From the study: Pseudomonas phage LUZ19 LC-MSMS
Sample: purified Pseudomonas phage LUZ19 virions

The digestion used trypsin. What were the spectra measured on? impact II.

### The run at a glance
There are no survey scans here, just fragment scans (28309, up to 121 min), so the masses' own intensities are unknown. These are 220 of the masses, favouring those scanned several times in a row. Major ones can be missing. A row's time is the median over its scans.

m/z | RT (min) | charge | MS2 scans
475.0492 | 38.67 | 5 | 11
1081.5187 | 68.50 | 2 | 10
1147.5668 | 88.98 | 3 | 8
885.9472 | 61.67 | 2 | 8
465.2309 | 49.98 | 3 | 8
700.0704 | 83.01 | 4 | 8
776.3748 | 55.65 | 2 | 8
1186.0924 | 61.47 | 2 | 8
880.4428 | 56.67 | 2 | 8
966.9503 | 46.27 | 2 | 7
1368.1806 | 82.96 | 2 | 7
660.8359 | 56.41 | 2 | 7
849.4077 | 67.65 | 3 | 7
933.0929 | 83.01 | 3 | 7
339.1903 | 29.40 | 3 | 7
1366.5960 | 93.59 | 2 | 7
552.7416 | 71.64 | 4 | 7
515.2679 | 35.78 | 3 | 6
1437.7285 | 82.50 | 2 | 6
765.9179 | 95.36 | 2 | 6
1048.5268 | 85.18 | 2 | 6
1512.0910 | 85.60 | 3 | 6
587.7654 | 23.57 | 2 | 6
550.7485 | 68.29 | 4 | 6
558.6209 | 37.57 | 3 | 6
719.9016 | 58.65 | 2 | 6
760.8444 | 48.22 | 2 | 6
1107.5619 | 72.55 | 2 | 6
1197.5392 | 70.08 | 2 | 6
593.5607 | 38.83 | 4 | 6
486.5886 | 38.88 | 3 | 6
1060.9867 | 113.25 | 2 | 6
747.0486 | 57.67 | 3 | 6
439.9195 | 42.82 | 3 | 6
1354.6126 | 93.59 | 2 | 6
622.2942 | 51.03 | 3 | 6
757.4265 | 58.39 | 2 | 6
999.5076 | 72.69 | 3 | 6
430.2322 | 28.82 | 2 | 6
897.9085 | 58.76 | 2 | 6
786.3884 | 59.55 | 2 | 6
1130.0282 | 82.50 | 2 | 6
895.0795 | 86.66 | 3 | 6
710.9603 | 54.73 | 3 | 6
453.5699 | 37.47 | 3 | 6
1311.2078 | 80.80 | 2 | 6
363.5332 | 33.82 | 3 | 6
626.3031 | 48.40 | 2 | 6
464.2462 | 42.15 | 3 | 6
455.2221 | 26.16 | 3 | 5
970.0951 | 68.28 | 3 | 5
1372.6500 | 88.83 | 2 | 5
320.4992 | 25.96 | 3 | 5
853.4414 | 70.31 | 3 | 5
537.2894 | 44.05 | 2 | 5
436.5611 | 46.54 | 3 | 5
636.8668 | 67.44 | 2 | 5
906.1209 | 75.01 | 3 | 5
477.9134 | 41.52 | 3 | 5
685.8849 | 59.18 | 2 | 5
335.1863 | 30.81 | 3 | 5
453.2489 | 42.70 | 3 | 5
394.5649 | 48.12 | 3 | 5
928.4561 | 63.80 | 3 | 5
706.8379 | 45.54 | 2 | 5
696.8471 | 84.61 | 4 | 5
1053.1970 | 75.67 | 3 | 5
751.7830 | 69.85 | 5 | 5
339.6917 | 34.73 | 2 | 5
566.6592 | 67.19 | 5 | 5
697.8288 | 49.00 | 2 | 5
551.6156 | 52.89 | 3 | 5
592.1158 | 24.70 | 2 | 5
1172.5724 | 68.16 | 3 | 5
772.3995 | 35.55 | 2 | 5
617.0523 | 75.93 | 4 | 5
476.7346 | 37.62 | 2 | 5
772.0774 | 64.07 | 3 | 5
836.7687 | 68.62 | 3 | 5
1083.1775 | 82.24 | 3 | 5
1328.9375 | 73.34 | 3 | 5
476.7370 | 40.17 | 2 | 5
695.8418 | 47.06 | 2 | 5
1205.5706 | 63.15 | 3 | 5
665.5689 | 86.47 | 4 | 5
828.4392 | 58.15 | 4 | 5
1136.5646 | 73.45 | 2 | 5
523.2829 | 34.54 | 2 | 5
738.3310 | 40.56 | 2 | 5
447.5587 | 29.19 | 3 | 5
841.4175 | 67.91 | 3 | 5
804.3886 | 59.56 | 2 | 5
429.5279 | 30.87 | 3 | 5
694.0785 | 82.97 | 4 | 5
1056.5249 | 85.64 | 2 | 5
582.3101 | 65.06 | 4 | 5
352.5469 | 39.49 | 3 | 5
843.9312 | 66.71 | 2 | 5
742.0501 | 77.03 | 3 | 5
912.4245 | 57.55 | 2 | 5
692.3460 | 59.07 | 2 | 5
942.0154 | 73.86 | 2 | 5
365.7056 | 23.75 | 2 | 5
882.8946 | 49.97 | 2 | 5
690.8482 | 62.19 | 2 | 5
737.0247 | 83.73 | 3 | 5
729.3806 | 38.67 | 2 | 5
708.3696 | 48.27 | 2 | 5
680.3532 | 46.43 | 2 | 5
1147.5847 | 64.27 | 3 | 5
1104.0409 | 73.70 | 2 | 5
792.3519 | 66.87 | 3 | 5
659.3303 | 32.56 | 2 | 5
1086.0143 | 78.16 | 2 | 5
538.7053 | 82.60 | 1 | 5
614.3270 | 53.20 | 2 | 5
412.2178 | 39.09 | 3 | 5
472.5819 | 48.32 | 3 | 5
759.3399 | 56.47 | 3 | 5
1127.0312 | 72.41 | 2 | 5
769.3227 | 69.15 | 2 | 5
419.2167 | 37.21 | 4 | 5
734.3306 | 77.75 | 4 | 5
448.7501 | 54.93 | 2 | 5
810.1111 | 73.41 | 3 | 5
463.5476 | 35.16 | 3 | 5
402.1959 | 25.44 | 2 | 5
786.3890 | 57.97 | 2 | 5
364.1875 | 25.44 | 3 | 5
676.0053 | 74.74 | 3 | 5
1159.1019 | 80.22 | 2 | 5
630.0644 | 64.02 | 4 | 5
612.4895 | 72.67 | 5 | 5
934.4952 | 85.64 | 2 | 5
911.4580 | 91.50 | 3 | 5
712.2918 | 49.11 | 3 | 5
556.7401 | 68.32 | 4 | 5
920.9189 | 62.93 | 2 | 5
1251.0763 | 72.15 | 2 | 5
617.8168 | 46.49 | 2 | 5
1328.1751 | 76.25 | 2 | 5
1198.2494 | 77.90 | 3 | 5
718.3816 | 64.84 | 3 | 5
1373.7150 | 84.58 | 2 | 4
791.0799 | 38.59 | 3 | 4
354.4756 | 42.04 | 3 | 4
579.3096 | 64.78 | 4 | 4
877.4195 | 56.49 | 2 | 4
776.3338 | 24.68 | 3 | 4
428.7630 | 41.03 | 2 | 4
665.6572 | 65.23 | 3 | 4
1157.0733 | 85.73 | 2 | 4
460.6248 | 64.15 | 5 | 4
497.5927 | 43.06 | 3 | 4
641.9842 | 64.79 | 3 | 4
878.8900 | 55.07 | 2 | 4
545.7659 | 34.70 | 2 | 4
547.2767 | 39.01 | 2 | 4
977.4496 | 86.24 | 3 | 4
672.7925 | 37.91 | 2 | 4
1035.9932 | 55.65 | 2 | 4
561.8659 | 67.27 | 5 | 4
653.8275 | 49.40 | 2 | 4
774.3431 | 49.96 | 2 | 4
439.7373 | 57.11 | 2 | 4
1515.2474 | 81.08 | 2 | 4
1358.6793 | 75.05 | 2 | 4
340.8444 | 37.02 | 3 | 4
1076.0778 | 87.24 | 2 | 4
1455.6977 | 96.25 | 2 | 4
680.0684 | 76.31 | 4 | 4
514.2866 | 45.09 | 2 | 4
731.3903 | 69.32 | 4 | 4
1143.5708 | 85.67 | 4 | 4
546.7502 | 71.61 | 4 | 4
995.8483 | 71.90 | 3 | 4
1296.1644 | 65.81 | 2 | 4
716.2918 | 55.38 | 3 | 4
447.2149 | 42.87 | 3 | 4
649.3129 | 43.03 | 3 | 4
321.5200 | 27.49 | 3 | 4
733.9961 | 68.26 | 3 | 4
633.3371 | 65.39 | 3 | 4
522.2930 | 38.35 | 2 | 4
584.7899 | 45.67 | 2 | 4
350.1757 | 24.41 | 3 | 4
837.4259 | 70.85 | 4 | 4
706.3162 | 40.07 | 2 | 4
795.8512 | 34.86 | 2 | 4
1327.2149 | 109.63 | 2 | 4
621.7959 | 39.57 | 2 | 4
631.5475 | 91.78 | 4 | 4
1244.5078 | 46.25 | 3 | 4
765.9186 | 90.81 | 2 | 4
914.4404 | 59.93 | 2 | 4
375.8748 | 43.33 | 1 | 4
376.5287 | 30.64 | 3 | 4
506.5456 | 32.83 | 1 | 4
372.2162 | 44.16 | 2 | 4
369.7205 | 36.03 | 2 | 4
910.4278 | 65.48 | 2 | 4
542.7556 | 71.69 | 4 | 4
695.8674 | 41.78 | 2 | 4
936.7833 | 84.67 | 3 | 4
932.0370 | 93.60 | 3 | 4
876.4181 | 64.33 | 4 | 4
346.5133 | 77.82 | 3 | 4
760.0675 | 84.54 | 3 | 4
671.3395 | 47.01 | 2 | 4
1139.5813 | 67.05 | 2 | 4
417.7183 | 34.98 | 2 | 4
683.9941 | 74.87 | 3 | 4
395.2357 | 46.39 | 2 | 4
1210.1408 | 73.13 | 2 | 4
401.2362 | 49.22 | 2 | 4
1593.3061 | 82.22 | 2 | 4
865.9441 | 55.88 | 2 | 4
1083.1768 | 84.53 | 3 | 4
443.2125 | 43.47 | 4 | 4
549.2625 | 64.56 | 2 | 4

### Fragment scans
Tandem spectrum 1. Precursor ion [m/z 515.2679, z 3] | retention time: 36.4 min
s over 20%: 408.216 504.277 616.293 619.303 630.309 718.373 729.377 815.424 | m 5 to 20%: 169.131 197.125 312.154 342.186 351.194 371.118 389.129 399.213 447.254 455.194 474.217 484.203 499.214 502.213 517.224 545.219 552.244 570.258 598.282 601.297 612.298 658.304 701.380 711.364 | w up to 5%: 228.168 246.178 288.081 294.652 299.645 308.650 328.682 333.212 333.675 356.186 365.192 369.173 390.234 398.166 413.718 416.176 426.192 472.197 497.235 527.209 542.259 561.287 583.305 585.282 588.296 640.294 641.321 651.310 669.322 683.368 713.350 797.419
Peptide call: VKN[Deamidated]GDTLPVDGGGSVK (0.80) / none of these (0.20)
From: Phage particle protein (gp47, A9J7E3), if the peptide is right
Ions assigned: 619.303 [y(7)]; 815.424 [y(9)]; 408.216 [y(9)^2]; 729.377 [b(7)]; 718.373 [y(8)]; 616.293 [b(6)]; 504.277 [y(6)]; 598.282 [b(6)-H2O]; 312.154 [internal PVD]; 389.129 [internal N[Deamidated]GDT]; 711.364 [b(7)-H2O]; 701.380 [a(7)]; 399.213 [y(9)-H2O^2]; 447.254 [y(5)]; 797.419 [y(9)-H2O]; 413.718 [b(8)^2]; 288.081 [internal N[Deamidated]GD]; 228.168 [b(2)]; 308.650 [b(6)^2]; 390.234 [y(4)]; 246.178 [y(2)]; 588.296 [a(6)]; 299.645 [b(6)-H2O^2]; 333.212 [y(3)]; 369.173 [internal PVDG]; 416.176 [internal KN[Deamidated]GD]; 497.235 [b(5)-H2O]; 356.186 [b(7)-H2O^2]; 365.192 [b(7)^2]

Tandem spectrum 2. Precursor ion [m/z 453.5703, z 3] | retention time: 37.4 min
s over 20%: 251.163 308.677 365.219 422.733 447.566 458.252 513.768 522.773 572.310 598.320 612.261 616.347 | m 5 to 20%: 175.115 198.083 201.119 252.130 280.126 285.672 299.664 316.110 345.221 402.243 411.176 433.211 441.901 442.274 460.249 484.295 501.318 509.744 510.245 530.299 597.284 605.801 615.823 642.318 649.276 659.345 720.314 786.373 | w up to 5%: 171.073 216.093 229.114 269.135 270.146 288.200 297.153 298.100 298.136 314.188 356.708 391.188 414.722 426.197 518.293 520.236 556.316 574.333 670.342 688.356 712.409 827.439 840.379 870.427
Peptide call: QSVEADIN[Deamidated]GLRR (0.99)
From: Keratin, type I cytoskeletal 10 (KRT10, P13645, Homo sapiens) (or a close relative), a common contaminant
Ions assigned: 365.219 [y(6)^2]; 522.773 [y(9)^2]; 251.163 [y(4)^2]; 458.252 [y(8)^2]; 308.677 [y(5)^2]; 447.566 [parent-H2O^3]; 513.768 [y(9)-H2O^2]; 572.310 [y(10)^2]; 612.261 [b(6)-H2O]; 422.733 [y(7)^2]; 616.347 [y(5)]; 615.823 [y(11)^2]; 501.318 [y(4)]; 316.110 [internal EAD]; 175.115 [y(1)]; 484.295 [y(4)-NH3]; 198.083 [b(2)-H2O]; 298.100 [internal EAD-H2O]; 712.409 [y(6)-NH3]; 297.153 [b(3)-H2O]; 840.379 [b(8)-H2O]; 298.136 [b(3)-NH3]; 426.197 [b(4)-H2O]; 229.114 [internal VE]; 827.439 [y(7)-NH3]; 216.093 [b(2)]; 356.708 [y(6)-NH3^2]; 314.188 [y(2)-NH3]

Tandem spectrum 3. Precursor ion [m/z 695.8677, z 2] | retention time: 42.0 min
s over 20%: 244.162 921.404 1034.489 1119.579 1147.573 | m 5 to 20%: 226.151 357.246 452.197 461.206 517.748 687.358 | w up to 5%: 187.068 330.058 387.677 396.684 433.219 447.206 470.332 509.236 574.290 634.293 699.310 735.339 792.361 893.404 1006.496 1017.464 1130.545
Peptide call: RFESNTGELIPK (0.99)
From: Tail fibre protein (gp40, A9J7D0)
Ions assigned: 244.162 [y(2)]; 1147.573 [b(10)]; 1034.489 [b(9)]; 921.404 [b(8)]; 1119.579 [a(10)]; 461.206 [b(8)^2]; 517.748 [b(9)^2]; 357.246 [y(3)]; 687.358 [parent-NH3^2]; 452.197 [b(8)-H2O^2]; 792.361 [b(7)]; 470.332 [y(4)]; 387.677 [b(7)-H2O^2]; 735.339 [b(6)]; 1006.496 [a(9)]; 574.290 [b(10)^2]; 396.684 [b(7)^2]; 509.236 [b(9)-NH3^2]; 433.219 [b(3)]; 1130.545 [b(10)-NH3]; 634.293 [b(5)]; 1017.464 [b(9)-NH3]; 893.404 [a(8)]

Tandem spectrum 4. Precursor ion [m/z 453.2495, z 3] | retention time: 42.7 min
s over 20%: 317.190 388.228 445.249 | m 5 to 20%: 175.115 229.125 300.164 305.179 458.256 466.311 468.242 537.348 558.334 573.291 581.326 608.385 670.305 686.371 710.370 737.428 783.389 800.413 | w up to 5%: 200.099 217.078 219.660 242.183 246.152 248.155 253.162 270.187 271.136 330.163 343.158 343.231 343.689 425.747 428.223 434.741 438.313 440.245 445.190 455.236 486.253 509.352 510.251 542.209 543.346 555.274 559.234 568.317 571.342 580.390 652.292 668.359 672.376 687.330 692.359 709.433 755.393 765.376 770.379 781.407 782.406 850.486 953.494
Peptide call: LKTDLDNLGAAAR (0.99)
From: Internal virion protein (gp35, A9J7C2)
Ions assigned: 445.249 [y(5)]; 388.228 [y(4)]; 317.190 [y(3)]; 800.413 [b(7)]; 686.371 [b(6)]; 558.334 [y(6)]; 458.256 [b(4)]; 229.125 [y(2)-NH3]; 783.389 [b(7)-NH3]; 300.164 [y(3)-NH3]; 175.115 [y(1)]; 246.152 [y(2)]; 571.342 [b(5)]; 445.190 [internal TDLD]; 782.406 [b(7)-H2O]; 428.223 [y(5)-NH3]; 672.376 [y(7)]; 242.183 [b(2)]; 330.163 [internal TDL]; 668.359 [b(6)-H2O]; 770.379 [y(8)-NH3]; 343.689 [b(6)^2]; 343.158 [internal LDN]; 543.346 [a(5)]; 271.136 [internal GAAA]; 440.245 [b(4)-H2O]; 953.494 [b(9)-NH3]; 343.231 [b(3)]

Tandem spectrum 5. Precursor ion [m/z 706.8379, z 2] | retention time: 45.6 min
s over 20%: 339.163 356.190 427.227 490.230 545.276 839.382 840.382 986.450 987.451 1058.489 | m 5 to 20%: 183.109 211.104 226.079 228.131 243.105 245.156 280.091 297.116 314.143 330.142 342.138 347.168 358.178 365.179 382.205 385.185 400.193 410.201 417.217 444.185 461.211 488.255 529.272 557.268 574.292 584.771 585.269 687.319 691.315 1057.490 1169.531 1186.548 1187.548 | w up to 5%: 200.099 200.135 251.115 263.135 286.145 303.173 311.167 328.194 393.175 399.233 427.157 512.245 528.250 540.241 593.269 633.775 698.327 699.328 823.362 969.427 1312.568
Peptide call: LNQAFMYGANQR (0.99)
From: Head-tail connector protein (gp30, A9J7B4)
Ions assigned: 545.276 [y(5)]; 356.190 [b(3)]; 839.382 [y(7)]; 427.227 [b(4)]; 986.450 [y(8)]; 339.163 [b(3)-NH3]; 228.131 [b(2)]; 314.143 [internal NQA]; 243.105 [internal NQ]; 410.201 [b(4)-NH3]; 1057.490 [y(9)]; 417.217 [y(3)]; 574.292 [b(5)]; 488.255 [y(4)]; 461.211 [internal NQAF]; 347.168 [internal QAF]; 557.268 [b(5)-NH3]; 584.771 [y(10)-NH3^2]; 211.104 [b(2)-NH3]; 691.315 [y(6)-NH3]; 687.319 [b(6)-H2O]; 400.193 [y(3)-NH3]; 303.173 [y(2)]; 593.269 [y(10)^2]; 399.233 [a(4)]; 200.135 [a(2)]; 698.327 [parent-NH3^2]; 328.194 [a(3)]; 969.427 [y(8)-NH3]; 286.145 [y(2)-NH3]; 528.250 [y(5)-NH3]

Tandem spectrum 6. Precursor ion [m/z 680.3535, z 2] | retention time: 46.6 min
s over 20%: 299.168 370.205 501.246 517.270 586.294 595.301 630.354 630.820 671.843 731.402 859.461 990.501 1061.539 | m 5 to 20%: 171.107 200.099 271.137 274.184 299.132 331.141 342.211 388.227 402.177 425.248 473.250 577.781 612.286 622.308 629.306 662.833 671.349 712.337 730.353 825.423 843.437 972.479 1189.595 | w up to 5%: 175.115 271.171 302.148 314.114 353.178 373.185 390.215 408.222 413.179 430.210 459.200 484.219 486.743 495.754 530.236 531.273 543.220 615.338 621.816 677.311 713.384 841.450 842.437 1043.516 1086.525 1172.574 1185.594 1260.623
Peptide call: VAQAMQTLENVR (0.99)
From: Internal virion protein (gp37, A9J7C5)
Ions assigned: 859.461 [y(7)]; 595.301 [y(10)^2]; 990.501 [y(8)]; 1061.539 [y(9)]; 731.402 [y(6)]; 299.168 [b(3)]; 586.294 [y(10)-H2O^2]; 370.205 [b(4)]; 671.843 [parent-NH3^2]; 517.270 [y(4)]; 630.820 [y(11)^2]; 501.246 [b(5)]; 630.354 [y(5)]; 388.227 [y(3)]; 629.306 [b(6)]; 671.349 [parent-H2O^2]; 1189.595 [y(10)]; 972.479 [b(9)]; 843.437 [b(8)]; 622.308 [y(11)-NH3^2]; 730.353 [b(7)]; 271.137 [internal AQA]; 473.250 [a(5)]; 402.177 [internal AQAM]; 331.141 [internal QAM]; 274.184 [y(2)]; 342.211 [a(4)]; 825.423 [b(8)-H2O]; 712.337 [b(7)-H2O]; 842.437 [y(7)-NH3]; 1185.594 [b(11)]; 1172.574 [y(10)-NH3]; 495.754 [y(8)^2]; 484.219 [b(5)-NH3]; 531.273 [y(9)^2]; 353.178 [b(4)-NH3]; 841.450 [y(7)-H2O]; 1086.525 [b(10)]; 1260.623 [y(11)]; 459.200 [internal QAMQ]; 621.816 [y(11)-H2O^2]

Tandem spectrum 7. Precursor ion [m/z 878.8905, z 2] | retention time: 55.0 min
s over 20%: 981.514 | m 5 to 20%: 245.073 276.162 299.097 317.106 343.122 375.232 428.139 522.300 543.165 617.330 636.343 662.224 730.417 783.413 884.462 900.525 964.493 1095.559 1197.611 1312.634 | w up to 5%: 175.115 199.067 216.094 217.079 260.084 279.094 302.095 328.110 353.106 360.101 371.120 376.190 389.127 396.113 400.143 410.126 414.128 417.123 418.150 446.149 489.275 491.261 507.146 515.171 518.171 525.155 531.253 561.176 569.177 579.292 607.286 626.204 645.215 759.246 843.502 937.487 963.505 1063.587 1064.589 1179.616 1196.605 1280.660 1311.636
Peptide call: GSGDEDTNPTFNFVTR (0.99)
From: Tail tubular protein B (gp34, A9J7C0)
Ions assigned: 981.514 [y(8)]; 1095.559 [y(9)]; 636.343 [y(5)]; 783.413 [y(6)]; 884.462 [y(7)]; 317.106 [b(4)]; 522.300 [y(4)]; 428.139 [b(5)-H2O]; 276.162 [y(2)]; 964.493 [y(8)-NH3]; 375.232 [y(3)]; 543.165 [b(6)-H2O]; 662.224 [b(7)]; 299.097 [b(4)-H2O]; 417.123 [internal GDED]; 446.149 [b(5)]; 561.176 [b(6)]; 302.095 [internal GDE]; 260.084 [internal SGD]; 1196.605 [y(10)]; 607.286 [internal PTFNF]; 360.101 [internal DED]; 1311.636 [y(11)]; 491.261 [y(8)^2]; 759.246 [b(8)-NH3]; 963.505 [y(8)-H2O]; 217.079 [internal DT]; 389.127 [internal SGDE]
Looks chimeric with: NTDGSTDYGILQINSR (2+, m/z 877.42): 376.190 [y(3)]; 489.275 [y(4)]; 617.330 [y(5)]; 730.417 [y(6)]; 843.502 [y(7)]; 900.525 [y(8)]; 1063.587 [y(9)]

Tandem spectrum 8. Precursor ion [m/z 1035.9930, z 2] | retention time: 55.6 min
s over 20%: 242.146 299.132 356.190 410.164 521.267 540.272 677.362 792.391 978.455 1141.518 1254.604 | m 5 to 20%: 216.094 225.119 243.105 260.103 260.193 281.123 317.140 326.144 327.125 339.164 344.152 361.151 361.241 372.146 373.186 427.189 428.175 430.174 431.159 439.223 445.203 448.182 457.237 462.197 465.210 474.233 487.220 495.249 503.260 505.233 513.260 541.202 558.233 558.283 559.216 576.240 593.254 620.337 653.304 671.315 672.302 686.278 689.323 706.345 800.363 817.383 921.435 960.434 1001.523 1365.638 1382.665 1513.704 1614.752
Peptide call: LQNTTMQLYGEN[Deamidated]GVC[Carbamidomethyl]TLK (0.99)
From: Phage particle protein (gp38, A9J7C7)
Ions assigned: 521.267 [y(4)]; 978.455 [y(9)]; 1141.518 [y(10)]; 242.146 [b(2)]; 677.362 [y(6)]; 1254.604 [y(11)]; 356.190 [b(3)]; 792.391 [y(7)]; 540.272 [b(5)-H2O]; 457.237 [b(4)]; 361.241 [y(3)]; 1382.665 [y(12)]; 672.302 [b(6)-NH3]; 225.119 [b(2)-NH3]; 1513.704 [y(13)]; 800.363 [b(7)-NH3]; 1365.638 [y(12)-NH3]; 689.323 [b(6)]; 361.151 [internal TMQ]; 439.223 [b(4)-H2O]; 558.283 [b(5)]; 921.435 [y(8)]; 373.186 [internal MQL]; 260.193 [y(2)]; 620.337 [y(5)]; 817.383 [b(7)]; 260.103 [internal MQ]; 960.434 [y(9)-H2O]; 1614.752 [y(14)]; 671.315 [b(6)-H2O]; 339.164 [b(3)-NH3]; 445.203 [internal QNTT]; 503.260 [y(4)-H2O]; 474.233 [internal TMQL]; 462.197 [internal TTMQ]; 448.182 [internal NTTM]

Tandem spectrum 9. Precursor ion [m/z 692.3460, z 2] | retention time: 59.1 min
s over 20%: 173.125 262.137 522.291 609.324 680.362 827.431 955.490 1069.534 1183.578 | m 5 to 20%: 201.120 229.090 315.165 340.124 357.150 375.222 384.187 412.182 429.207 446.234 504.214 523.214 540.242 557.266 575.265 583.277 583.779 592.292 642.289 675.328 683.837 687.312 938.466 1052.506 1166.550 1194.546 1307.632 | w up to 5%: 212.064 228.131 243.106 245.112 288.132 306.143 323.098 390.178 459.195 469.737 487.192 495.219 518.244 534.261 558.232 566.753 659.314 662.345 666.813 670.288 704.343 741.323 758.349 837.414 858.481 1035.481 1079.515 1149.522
Peptide call: SLNNQFASFIDK (0.99)
From: Keratin, type II cytoskeletal 1 (KRT1, P04264, Homo sapiens) (or a close relative), a common contaminant
Ions assigned: 827.431 [y(7)]; 680.362 [y(6)]; 609.324 [y(5)]; 1183.578 [y(10)]; 1069.534 [y(9)]; 173.125 [a(2)]; 955.490 [y(8)]; 262.137 [y(2)]; 522.291 [y(4)]; 375.222 [y(3)]; 201.120 [b(2)]; 683.837 [parent-NH3^2]; 1166.550 [y(10)-NH3]; 429.207 [b(4)]; 583.779 [y(10)-NH3^2]; 540.242 [b(5)-NH3]; 557.266 [b(5)]; 938.466 [y(8)-NH3]; 315.165 [b(3)]; 357.150 [internal NNQ]; 592.292 [y(10)^2]; 412.182 [b(4)-NH3]; 583.277 [y(10)-H2O^2]; 687.312 [b(6)-NH3]; 1052.506 [y(9)-NH3]; 758.349 [b(7)-NH3]; 704.343 [b(6)]; 306.143 [internal FAS]; 245.112 [y(2)-NH3]; 662.345 [y(6)-H2O]; 288.132 [internal FAS-H2O]; 469.737 [y(8)-NH3^2]; 390.178 [internal NQF]

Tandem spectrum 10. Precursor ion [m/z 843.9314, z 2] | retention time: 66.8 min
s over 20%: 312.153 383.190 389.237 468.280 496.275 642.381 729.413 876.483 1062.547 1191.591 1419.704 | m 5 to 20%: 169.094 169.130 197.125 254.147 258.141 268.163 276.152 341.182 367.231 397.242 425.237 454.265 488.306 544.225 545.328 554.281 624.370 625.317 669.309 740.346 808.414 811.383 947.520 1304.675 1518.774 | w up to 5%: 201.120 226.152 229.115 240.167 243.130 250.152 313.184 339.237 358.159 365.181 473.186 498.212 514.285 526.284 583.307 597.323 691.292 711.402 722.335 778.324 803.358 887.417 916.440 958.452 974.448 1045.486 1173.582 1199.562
Peptide call: APVDLEDAFSPGVLEK (0.99)
From: Major capsid protein (gp32, A9J7B7)
Ions assigned: 642.381 [y(6)]; 312.153 [internal PVD]; 383.190 [b(4)]; 729.413 [y(7)]; 1191.591 [y(11)]; 1062.547 [y(10)]; 389.237 [y(3)]; 496.275 [b(5)]; 468.280 [a(5)]; 1419.704 [y(13)]; 876.483 [y(8)]; 947.520 [y(9)]; 425.237 [internal PVDL]; 740.346 [b(7)]; 554.281 [internal PVDLE]; 1304.675 [y(12)]; 276.152 [y(2)]; 268.163 [b(3)]; 258.141 [y(2)-H2O]; 669.309 [internal PVDLED]; 625.317 [b(6)]; 367.231 [internal PGVL]; 1518.774 [y(14)]; 811.383 [b(8)]; 624.370 [y(6)-H2O]; 808.414 [y(15)^2]; 488.306 [y(4)]; 545.328 [y(5)]; 341.182 [internal SPGV]; 358.159 [internal DLE]; 1045.486 [b(10)]; 958.452 [b(9)]; 473.186 [internal DLED]; 1173.582 [y(11)-H2O]; 722.335 [b(7)-H2O]; 250.152 [b(3)-H2O]; 365.181 [b(4)-H2O]; 1199.562 [b(12)]; 597.323 [a(6)]; 711.402 [y(7)-H2O]; 240.167 [a(3)]

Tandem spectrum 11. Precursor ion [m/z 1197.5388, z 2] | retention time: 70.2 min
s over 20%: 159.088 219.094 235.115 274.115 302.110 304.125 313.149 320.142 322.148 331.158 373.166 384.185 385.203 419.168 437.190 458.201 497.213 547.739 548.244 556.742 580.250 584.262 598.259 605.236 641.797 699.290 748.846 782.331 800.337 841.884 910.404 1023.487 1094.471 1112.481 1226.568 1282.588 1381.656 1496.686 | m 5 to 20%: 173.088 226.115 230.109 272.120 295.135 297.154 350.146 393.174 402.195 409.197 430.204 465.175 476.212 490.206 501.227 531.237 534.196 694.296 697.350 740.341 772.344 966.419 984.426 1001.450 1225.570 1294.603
Peptide call: MAPHFDTPSQIGVDWYSAATAE (0.99)
From: Internal virion protein (gp36, A9J7C3)
Ions assigned: 800.337 [b(7)]; 1112.481 [b(10)]; 302.110 [internal DW]; 313.149 [internal PSQ]; 497.213 [internal PHFD]; 437.190 [b(4)]; 1496.686 [b(14)]; 699.290 [b(6)]; 598.259 [internal PHFDT]; 641.797 [b(12)^2]; 584.262 [b(5)]; 1381.656 [b(13)]; 782.331 [b(7)-H2O]; 320.142 [y(3)]; 748.846 [b(14)^2]; 1282.588 [b(12)]; 219.094 [y(2)]; 1094.471 [b(10)-H2O]; 373.166 [y(4)-H2O]; 458.201 [internal GVDW]; 841.884 [b(15)^2]; 331.158 [internal SAAT]; 1225.570 [b(11)]; 984.426 [b(9)]; 465.175 [internal DWY]; 772.344 [a(7)]; 740.341 [b(14)-NH3^2]; 694.296 [y(7)-H2O]; 393.174 [internal YSAA]; 531.237 [y(6)-H2O]; 966.419 [b(9)-H2O]

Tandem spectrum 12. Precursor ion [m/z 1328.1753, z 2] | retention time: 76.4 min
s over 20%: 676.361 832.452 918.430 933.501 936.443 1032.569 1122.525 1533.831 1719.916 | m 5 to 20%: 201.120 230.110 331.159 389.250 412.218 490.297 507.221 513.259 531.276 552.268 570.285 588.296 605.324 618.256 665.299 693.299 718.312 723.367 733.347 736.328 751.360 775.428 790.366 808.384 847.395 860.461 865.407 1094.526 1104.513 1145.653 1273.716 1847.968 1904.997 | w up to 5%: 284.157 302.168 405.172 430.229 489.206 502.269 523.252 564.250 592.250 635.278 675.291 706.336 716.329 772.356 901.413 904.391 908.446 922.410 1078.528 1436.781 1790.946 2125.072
Peptide call: SLTQTGYGGAWPYQLVTGVADTTLR (0.99)
From: Tail fibre protein (gp39, A9J7C8)
Ions assigned: 1533.831 [y(14)]; 933.501 [y(9)]; 676.361 [y(6)]; 832.452 [y(8)]; 1032.569 [y(10)]; 936.443 [b(10)]; 918.430 [b(10)-H2O]; 1719.916 [y(15)]; 1122.525 [b(11)]; 490.297 [y(4)]; 1104.513 [b(11)-H2O]; 1145.653 [y(11)]; 1904.997 [y(18)]; 733.347 [b(7)-H2O]; 570.285 [b(6)-H2O]; 605.324 [y(5)]; 531.276 [b(5)]; 751.360 [b(7)]; 1273.716 [y(12)]; 790.366 [b(8)-H2O]; 588.296 [b(6)]; 513.259 [b(5)-H2O]; 860.461 [y(15)^2]; 847.395 [b(9)-H2O]; 865.407 [b(9)]; 1094.526 [a(11)]; 412.218 [b(4)-H2O]; 775.428 [y(7)]; 201.120 [b(2)]; 723.367 [a(7)]; 808.384 [b(8)]; 331.159 [internal TQT]; 389.250 [y(3)]; 1847.968 [y(17)]; 908.446 [a(10)]; 430.229 [b(4)]; 502.269 [internal PYQL]; 1790.946 [y(16)]; 284.157 [b(3)-H2O]; 2125.072 [y(20)]; 1436.781 [y(13)]; 302.168 [b(3)]

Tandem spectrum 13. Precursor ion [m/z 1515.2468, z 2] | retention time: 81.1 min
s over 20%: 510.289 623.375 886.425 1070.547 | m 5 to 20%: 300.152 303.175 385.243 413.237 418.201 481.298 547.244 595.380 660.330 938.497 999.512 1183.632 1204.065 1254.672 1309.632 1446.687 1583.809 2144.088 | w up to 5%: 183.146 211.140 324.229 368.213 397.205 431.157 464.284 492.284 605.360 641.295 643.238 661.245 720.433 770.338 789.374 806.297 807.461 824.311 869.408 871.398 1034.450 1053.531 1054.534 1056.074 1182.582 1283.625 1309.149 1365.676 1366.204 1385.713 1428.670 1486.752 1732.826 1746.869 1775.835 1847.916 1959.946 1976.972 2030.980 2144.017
Peptide call: IGELPIPSMDETYPTMAIALPELEDQR (0.99)
From: Tail tubular protein A (gp33, A9J7B9)
Ions assigned: 886.425 [y(7)]; 623.375 [b(6)]; 510.289 [b(5)]; 1070.547 [y(9)]; 1204.065 [y(21)^2]; 999.512 [y(8)]; 1583.809 [y(14)]; 413.237 [b(4)]; 303.175 [y(2)]; 300.152 [b(3)]; 1446.687 [b(13)]; 595.380 [a(6)]; 1183.632 [y(10)]; 1254.672 [y(11)]; 938.497 [b(9)]; 385.243 [a(4)]; 418.201 [y(3)]; 660.330 [y(5)]; 2144.088 [b(20)]; 547.244 [y(4)]; 1365.676 [y(24)^2]; 1283.625 [b(12)]; 1746.869 [y(15)]; 807.461 [b(8)]; 1428.670 [b(13)-H2O]; 1959.946 [b(18)]; 720.433 [b(7)]; 1847.916 [y(16)]; 492.284 [b(5)-H2O]; 1309.149 [y(23)^2]; 789.374 [y(6)]; 2030.980 [b(19)]; 324.229 [internal LPI]; 431.157 [internal PSMD]; 605.360 [b(6)-H2O]; 1385.713 [y(12)]; 1182.582 [b(11)]; 1976.972 [y(17)]; 1053.531 [b(10)]; 869.408 [y(7)-NH3]; 1486.752 [y(13)]; 641.295 [internal PIPSMD]; 1775.835 [b(16)]

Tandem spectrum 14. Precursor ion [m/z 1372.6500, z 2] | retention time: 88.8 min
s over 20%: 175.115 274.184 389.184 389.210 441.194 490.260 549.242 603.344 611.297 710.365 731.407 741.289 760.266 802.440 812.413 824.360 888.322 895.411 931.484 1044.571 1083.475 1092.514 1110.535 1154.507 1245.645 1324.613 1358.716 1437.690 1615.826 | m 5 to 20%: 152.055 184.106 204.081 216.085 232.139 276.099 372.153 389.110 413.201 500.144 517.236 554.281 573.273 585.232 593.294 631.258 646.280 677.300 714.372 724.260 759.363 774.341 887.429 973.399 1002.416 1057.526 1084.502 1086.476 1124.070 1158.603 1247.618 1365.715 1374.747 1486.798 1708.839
Peptide call: YC[Trioxidation]GQLQM[Oxidation]IQEQISNLEAQITDVR (0.85) / none of these (0.15)
From: Keratin, type I cytoskeletal 9 (KRT9, P35527, Homo sapiens) (or a close relative), a common contaminant
Ions assigned: 490.260 [y(4)]; 1245.645 [y(11)]; 274.184 [y(2)]; 603.344 [y(5)]; 802.440 [y(7)]; 931.484 [y(8)]; 731.407 [y(6)]; 741.289 [b(6)]; 389.210 [y(3)]; 888.322 [b(7)]; 1358.716 [y(12)]; 1044.571 [y(9)]; 389.184 [internal LQM[Oxidation]]; 1615.826 [y(14)]; 1486.798 [y(13)]; 1158.603 [y(10)]; 276.099 [internal QM[Oxidation]]; 724.260 [b(6)-NH3]; 500.144 [b(4)]; 714.372 [y(6)-NH3]; 1057.526 [y(18)-H2O^2]

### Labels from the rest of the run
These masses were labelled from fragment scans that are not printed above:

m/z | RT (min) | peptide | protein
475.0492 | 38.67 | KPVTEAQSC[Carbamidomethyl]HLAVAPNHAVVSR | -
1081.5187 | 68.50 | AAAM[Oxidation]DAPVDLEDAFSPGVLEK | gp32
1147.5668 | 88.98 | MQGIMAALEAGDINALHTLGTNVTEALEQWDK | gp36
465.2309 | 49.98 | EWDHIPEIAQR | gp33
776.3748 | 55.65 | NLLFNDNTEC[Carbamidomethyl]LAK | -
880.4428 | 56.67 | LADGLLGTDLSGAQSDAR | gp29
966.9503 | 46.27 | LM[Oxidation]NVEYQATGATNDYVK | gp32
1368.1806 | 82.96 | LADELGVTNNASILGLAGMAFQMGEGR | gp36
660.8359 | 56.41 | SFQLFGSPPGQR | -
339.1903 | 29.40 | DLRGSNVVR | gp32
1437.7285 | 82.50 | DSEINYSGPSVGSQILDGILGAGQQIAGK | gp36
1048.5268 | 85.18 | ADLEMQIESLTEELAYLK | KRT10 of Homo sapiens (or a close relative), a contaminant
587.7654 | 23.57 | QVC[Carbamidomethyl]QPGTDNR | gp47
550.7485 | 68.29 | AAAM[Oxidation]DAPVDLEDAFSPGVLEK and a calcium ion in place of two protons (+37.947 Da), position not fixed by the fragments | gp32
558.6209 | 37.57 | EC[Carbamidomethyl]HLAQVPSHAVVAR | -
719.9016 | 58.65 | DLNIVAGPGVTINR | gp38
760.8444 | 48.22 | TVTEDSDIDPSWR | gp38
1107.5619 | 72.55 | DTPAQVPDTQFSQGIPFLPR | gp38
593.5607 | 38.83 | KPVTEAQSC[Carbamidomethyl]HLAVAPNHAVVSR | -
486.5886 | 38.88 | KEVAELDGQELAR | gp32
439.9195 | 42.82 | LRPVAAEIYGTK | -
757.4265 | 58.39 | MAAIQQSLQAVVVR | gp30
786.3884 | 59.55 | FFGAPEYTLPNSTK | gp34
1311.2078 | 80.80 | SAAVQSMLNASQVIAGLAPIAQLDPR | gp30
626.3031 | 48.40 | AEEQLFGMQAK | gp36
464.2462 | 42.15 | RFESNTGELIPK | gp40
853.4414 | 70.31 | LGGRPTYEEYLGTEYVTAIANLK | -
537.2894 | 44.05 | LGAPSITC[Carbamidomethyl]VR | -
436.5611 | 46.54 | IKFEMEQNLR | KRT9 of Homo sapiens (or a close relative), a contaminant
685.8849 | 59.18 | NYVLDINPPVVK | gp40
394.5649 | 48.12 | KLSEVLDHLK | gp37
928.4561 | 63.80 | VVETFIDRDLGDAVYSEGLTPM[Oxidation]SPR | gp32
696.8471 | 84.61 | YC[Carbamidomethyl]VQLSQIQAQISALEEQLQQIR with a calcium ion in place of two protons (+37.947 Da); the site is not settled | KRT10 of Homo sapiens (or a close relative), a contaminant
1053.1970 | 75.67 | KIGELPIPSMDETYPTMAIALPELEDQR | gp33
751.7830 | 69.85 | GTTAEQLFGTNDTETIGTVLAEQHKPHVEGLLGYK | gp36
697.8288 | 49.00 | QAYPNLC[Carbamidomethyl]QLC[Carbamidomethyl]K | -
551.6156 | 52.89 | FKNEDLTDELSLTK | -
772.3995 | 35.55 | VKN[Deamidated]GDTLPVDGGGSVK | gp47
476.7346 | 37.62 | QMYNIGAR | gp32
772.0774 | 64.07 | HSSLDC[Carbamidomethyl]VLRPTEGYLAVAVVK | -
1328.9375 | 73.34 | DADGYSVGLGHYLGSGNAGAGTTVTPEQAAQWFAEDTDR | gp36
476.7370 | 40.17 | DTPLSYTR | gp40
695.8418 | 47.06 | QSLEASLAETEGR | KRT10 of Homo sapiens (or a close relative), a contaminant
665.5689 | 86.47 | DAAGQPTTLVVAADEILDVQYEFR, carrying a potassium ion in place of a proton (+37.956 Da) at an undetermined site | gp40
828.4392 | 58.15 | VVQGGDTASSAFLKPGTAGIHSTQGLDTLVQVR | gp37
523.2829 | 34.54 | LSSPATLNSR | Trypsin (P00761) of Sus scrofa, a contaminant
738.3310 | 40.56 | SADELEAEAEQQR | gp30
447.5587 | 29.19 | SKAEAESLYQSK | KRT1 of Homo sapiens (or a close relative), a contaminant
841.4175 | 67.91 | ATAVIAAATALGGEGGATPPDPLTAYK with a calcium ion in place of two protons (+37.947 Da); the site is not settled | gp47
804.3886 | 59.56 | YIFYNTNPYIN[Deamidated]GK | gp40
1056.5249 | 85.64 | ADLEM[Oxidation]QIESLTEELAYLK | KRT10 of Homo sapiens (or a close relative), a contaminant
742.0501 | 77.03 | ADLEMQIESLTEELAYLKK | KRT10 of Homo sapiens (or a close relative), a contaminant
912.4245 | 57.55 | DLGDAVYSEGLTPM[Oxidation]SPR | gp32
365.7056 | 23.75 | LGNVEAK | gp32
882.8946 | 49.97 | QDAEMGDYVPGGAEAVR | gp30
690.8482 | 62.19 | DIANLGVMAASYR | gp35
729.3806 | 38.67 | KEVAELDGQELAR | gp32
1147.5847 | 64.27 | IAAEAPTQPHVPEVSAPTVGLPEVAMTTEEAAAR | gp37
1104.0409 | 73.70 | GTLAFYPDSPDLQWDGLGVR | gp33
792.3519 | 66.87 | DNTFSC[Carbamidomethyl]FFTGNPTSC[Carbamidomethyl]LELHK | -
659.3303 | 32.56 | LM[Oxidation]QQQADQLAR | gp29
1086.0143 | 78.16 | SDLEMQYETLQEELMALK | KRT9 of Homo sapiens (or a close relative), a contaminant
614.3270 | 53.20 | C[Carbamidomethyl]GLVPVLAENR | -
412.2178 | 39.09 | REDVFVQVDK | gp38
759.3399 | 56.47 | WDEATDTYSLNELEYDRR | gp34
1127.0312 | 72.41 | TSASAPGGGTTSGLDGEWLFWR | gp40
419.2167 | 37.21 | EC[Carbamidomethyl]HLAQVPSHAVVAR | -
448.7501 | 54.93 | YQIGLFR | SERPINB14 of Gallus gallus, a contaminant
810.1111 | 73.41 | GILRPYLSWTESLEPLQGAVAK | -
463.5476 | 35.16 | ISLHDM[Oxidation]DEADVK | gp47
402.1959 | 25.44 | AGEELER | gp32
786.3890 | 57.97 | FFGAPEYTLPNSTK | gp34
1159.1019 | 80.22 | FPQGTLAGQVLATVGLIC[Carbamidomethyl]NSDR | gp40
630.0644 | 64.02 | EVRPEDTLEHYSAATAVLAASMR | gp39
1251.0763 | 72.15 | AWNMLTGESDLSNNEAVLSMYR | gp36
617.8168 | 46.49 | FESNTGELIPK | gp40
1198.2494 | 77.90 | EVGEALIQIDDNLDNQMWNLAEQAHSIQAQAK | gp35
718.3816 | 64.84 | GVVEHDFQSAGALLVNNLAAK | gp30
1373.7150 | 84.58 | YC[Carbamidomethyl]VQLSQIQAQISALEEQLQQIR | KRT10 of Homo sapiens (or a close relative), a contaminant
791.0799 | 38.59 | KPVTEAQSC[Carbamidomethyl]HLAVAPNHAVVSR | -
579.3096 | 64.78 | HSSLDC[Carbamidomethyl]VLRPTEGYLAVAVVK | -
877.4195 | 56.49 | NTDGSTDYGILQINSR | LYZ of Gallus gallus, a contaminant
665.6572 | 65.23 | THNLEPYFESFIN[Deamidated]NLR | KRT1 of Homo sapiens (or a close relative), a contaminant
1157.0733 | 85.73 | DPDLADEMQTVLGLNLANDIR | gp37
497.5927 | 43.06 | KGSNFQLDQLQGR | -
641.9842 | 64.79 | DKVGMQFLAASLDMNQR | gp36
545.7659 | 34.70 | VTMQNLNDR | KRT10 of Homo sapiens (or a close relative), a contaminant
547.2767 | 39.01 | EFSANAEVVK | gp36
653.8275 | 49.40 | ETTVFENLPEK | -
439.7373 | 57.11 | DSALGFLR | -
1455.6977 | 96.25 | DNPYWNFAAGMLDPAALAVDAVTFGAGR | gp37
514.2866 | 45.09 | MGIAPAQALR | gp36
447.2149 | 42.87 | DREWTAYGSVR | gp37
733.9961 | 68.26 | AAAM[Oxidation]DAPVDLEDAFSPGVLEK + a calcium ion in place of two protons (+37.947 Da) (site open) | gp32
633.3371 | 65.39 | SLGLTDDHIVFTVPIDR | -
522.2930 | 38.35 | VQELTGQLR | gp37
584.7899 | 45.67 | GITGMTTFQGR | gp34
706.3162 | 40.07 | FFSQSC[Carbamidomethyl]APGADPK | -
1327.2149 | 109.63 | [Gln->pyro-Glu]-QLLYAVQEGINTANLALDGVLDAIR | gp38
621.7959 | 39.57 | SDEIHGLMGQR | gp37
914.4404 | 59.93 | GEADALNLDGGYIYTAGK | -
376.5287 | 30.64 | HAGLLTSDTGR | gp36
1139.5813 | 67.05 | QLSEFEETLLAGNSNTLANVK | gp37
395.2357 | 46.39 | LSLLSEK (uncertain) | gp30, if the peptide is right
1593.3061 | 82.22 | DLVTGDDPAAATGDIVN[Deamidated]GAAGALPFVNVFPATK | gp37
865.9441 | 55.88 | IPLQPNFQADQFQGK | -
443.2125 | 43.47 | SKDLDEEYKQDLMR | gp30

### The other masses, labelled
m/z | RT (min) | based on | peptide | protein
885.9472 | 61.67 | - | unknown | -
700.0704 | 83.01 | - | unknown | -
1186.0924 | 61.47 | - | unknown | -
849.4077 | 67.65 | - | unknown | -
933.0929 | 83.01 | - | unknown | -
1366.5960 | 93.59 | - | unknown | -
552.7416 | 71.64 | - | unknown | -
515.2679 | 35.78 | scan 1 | VKN[Deamidated]GDTLPVDGGGSVK (uncertain) | gp47, if the peptide is right
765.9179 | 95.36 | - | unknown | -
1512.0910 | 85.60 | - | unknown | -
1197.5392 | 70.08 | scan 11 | MAPHFDTPSQIGVDWYSAATAE | gp36
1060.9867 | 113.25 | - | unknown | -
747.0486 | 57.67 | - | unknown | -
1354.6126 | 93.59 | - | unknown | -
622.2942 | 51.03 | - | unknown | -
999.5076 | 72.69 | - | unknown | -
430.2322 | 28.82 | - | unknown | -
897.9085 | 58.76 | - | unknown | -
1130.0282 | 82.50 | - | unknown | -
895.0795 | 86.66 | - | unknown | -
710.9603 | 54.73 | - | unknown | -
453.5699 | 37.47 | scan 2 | QSVEADIN[Deamidated]GLRR | KRT10 of Homo sapiens (or a close relative), a contaminant
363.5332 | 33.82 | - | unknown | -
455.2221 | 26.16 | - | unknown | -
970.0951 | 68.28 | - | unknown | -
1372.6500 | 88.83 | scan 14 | YC[Trioxidation]GQLQM[Oxidation]IQEQISNLEAQITDVR | KRT9 of Homo sapiens (or a close relative), a contaminant
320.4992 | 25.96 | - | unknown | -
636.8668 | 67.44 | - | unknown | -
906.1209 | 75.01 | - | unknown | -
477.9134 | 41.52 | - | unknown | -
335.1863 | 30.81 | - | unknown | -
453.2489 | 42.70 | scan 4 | LKTDLDNLGAAAR | gp35
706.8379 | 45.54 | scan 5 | LNQAFMYGANQR | gp30
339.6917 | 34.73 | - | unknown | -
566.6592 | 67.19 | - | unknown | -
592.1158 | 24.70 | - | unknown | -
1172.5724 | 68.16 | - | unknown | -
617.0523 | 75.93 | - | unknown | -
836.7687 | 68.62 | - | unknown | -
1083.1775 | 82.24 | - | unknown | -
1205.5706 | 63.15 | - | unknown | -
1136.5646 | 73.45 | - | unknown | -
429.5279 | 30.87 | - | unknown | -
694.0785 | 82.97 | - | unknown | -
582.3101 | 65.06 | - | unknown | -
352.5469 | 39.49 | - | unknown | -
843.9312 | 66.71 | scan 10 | APVDLEDAFSPGVLEK | gp32
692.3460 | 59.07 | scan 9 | SLNNQFASFIDK | KRT1 of Homo sapiens (or a close relative), a contaminant
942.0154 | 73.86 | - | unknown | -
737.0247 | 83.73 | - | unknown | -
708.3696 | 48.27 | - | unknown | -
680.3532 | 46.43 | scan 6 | VAQAMQTLENVR | gp37
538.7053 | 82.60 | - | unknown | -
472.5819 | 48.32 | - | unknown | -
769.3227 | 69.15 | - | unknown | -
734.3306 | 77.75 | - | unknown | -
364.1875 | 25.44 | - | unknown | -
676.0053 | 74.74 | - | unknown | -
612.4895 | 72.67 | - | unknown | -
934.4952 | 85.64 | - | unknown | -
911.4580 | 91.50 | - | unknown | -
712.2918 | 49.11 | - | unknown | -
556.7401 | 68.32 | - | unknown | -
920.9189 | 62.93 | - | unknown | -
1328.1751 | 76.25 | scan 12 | SLTQTGYGGAWPYQLVTGVADTTLR | gp39
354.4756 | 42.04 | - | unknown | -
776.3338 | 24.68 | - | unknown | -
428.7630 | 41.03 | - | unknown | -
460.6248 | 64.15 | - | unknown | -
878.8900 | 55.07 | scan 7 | GSGDEDTNPTFNFVTR | gp34
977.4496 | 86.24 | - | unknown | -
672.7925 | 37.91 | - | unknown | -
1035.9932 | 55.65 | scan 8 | LQNTTMQLYGEN[Deamidated]GVC[Carbamidomethyl]TLK | gp38
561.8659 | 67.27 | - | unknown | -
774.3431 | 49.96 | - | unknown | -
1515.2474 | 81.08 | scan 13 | IGELPIPSMDETYPTMAIALPELEDQR | gp33
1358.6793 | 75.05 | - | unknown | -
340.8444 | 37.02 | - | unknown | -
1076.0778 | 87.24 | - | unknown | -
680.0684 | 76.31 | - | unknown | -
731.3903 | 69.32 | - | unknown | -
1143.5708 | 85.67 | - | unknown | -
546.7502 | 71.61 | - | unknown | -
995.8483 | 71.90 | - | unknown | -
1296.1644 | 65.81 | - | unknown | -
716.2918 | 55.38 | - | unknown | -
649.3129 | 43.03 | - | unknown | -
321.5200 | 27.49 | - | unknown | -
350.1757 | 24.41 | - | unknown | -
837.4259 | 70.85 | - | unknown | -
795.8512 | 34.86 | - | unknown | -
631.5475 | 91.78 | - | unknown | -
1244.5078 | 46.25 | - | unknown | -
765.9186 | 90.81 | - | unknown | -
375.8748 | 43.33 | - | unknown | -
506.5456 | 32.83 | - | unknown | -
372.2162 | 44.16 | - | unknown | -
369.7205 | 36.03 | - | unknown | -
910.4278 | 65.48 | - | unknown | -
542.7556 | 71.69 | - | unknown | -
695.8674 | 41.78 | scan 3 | RFESNTGELIPK | gp40
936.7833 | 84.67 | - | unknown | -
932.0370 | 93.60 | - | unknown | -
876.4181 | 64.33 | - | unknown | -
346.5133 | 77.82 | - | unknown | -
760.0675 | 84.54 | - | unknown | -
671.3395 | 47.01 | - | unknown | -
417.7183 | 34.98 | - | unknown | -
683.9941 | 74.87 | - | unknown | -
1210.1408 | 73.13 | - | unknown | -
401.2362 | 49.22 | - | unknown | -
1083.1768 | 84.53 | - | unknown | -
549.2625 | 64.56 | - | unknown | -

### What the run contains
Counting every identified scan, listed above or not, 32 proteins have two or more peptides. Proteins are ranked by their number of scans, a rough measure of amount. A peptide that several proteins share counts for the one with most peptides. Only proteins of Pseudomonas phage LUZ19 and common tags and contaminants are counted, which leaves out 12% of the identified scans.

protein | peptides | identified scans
Major capsid protein (gp32, A9J7B7) | 119 | 1991
Phage particle protein (gp48, A9J7E5) | 35 | 502
Internal virion protein (gp36, A9J7C3) | 87 | 346
Internal virion protein (gp37, A9J7C5) | 97 | 298
Head-tail connector protein (gp30, A9J7B4) | 50 | 259
Keratin, type I cytoskeletal 10 (KRT10, P13645, Homo sapiens), a common contaminant | 38 | 195
Tail fibre protein (gp40, A9J7D0) | 26 | 189
Tail tubular protein B (gp34, A9J7C0) | 47 | 182
Phage particle protein (gp47, A9J7E3) | 24 | 182
Phage particle protein (gp38, A9J7C7) | 33 | 168
Keratin, type II cytoskeletal 1 (KRT1, P04264, Homo sapiens), a common contaminant | 50 | 148
Trypsin (P00761, Sus scrofa), a common contaminant | 29 | 115
Keratin, type I cytoskeletal 9 (KRT9, P35527, Homo sapiens), a common contaminant | 42 | 114
Tail tubular protein A (gp33, A9J7B9) | 26 | 97
Ovalbumin (SERPINB14, P01012, Gallus gallus), a common contaminant | 35 | 87
Keratin, type II cytoskeletal 2 epidermal (KRT2, P35908, Homo sapiens), a common contaminant | 33 | 73
Uncharacterized protein gp29 (gp29, A9J7B2) | 12 | 64
Tail fibre protein (gp41, A9J7D2) | 17 | 54
Internal virion protein (gp35, A9J7C2) | 20 | 53
Tail fibre protein (gp39, A9J7C8) | 11 | 49
Keratin, type I cytoskeletal 14 (KRT14, P02533, Homo sapiens), a common contaminant | 21 | 40
Keratin, type II cytoskeletal 6B (KRT6B, P04259, Homo sapiens), a common contaminant | 18 | 28
Lysozyme C (LYZ, P00698, Gallus gallus), a common contaminant | 10 | 24
Keratin, type II cytoskeletal 5 (KRT5, P13647, Homo sapiens), a common contaminant | 13 | 18
Keratin, type I cytoskeletal 16 (KRT16, P08779, Homo sapiens), a common contaminant | 10 | 14
Filaggrin-2 (FLG2, Q5D862, Homo sapiens), a common contaminant | 5 | 12
Keratin, type I cytoskeletal 17 (KRT17, Q04695, Homo sapiens), a common contaminant | 10 | 11
Desmoglein-1 (DSG1, Q02413, Homo sapiens), a common contaminant | 8 | 9
Hornerin (HRNR, Q86YZ3, Homo sapiens), a common contaminant | 6 | 9
Keratin, type II cytoskeletal 6A (KRT6A, P02538, Homo sapiens), a common contaminant | 4 | 5
Albumin (ALB, P02768, Homo sapiens), a common contaminant | 2 | 2
Scaffolding protein (gp31, A9J7B6) | 2 | 2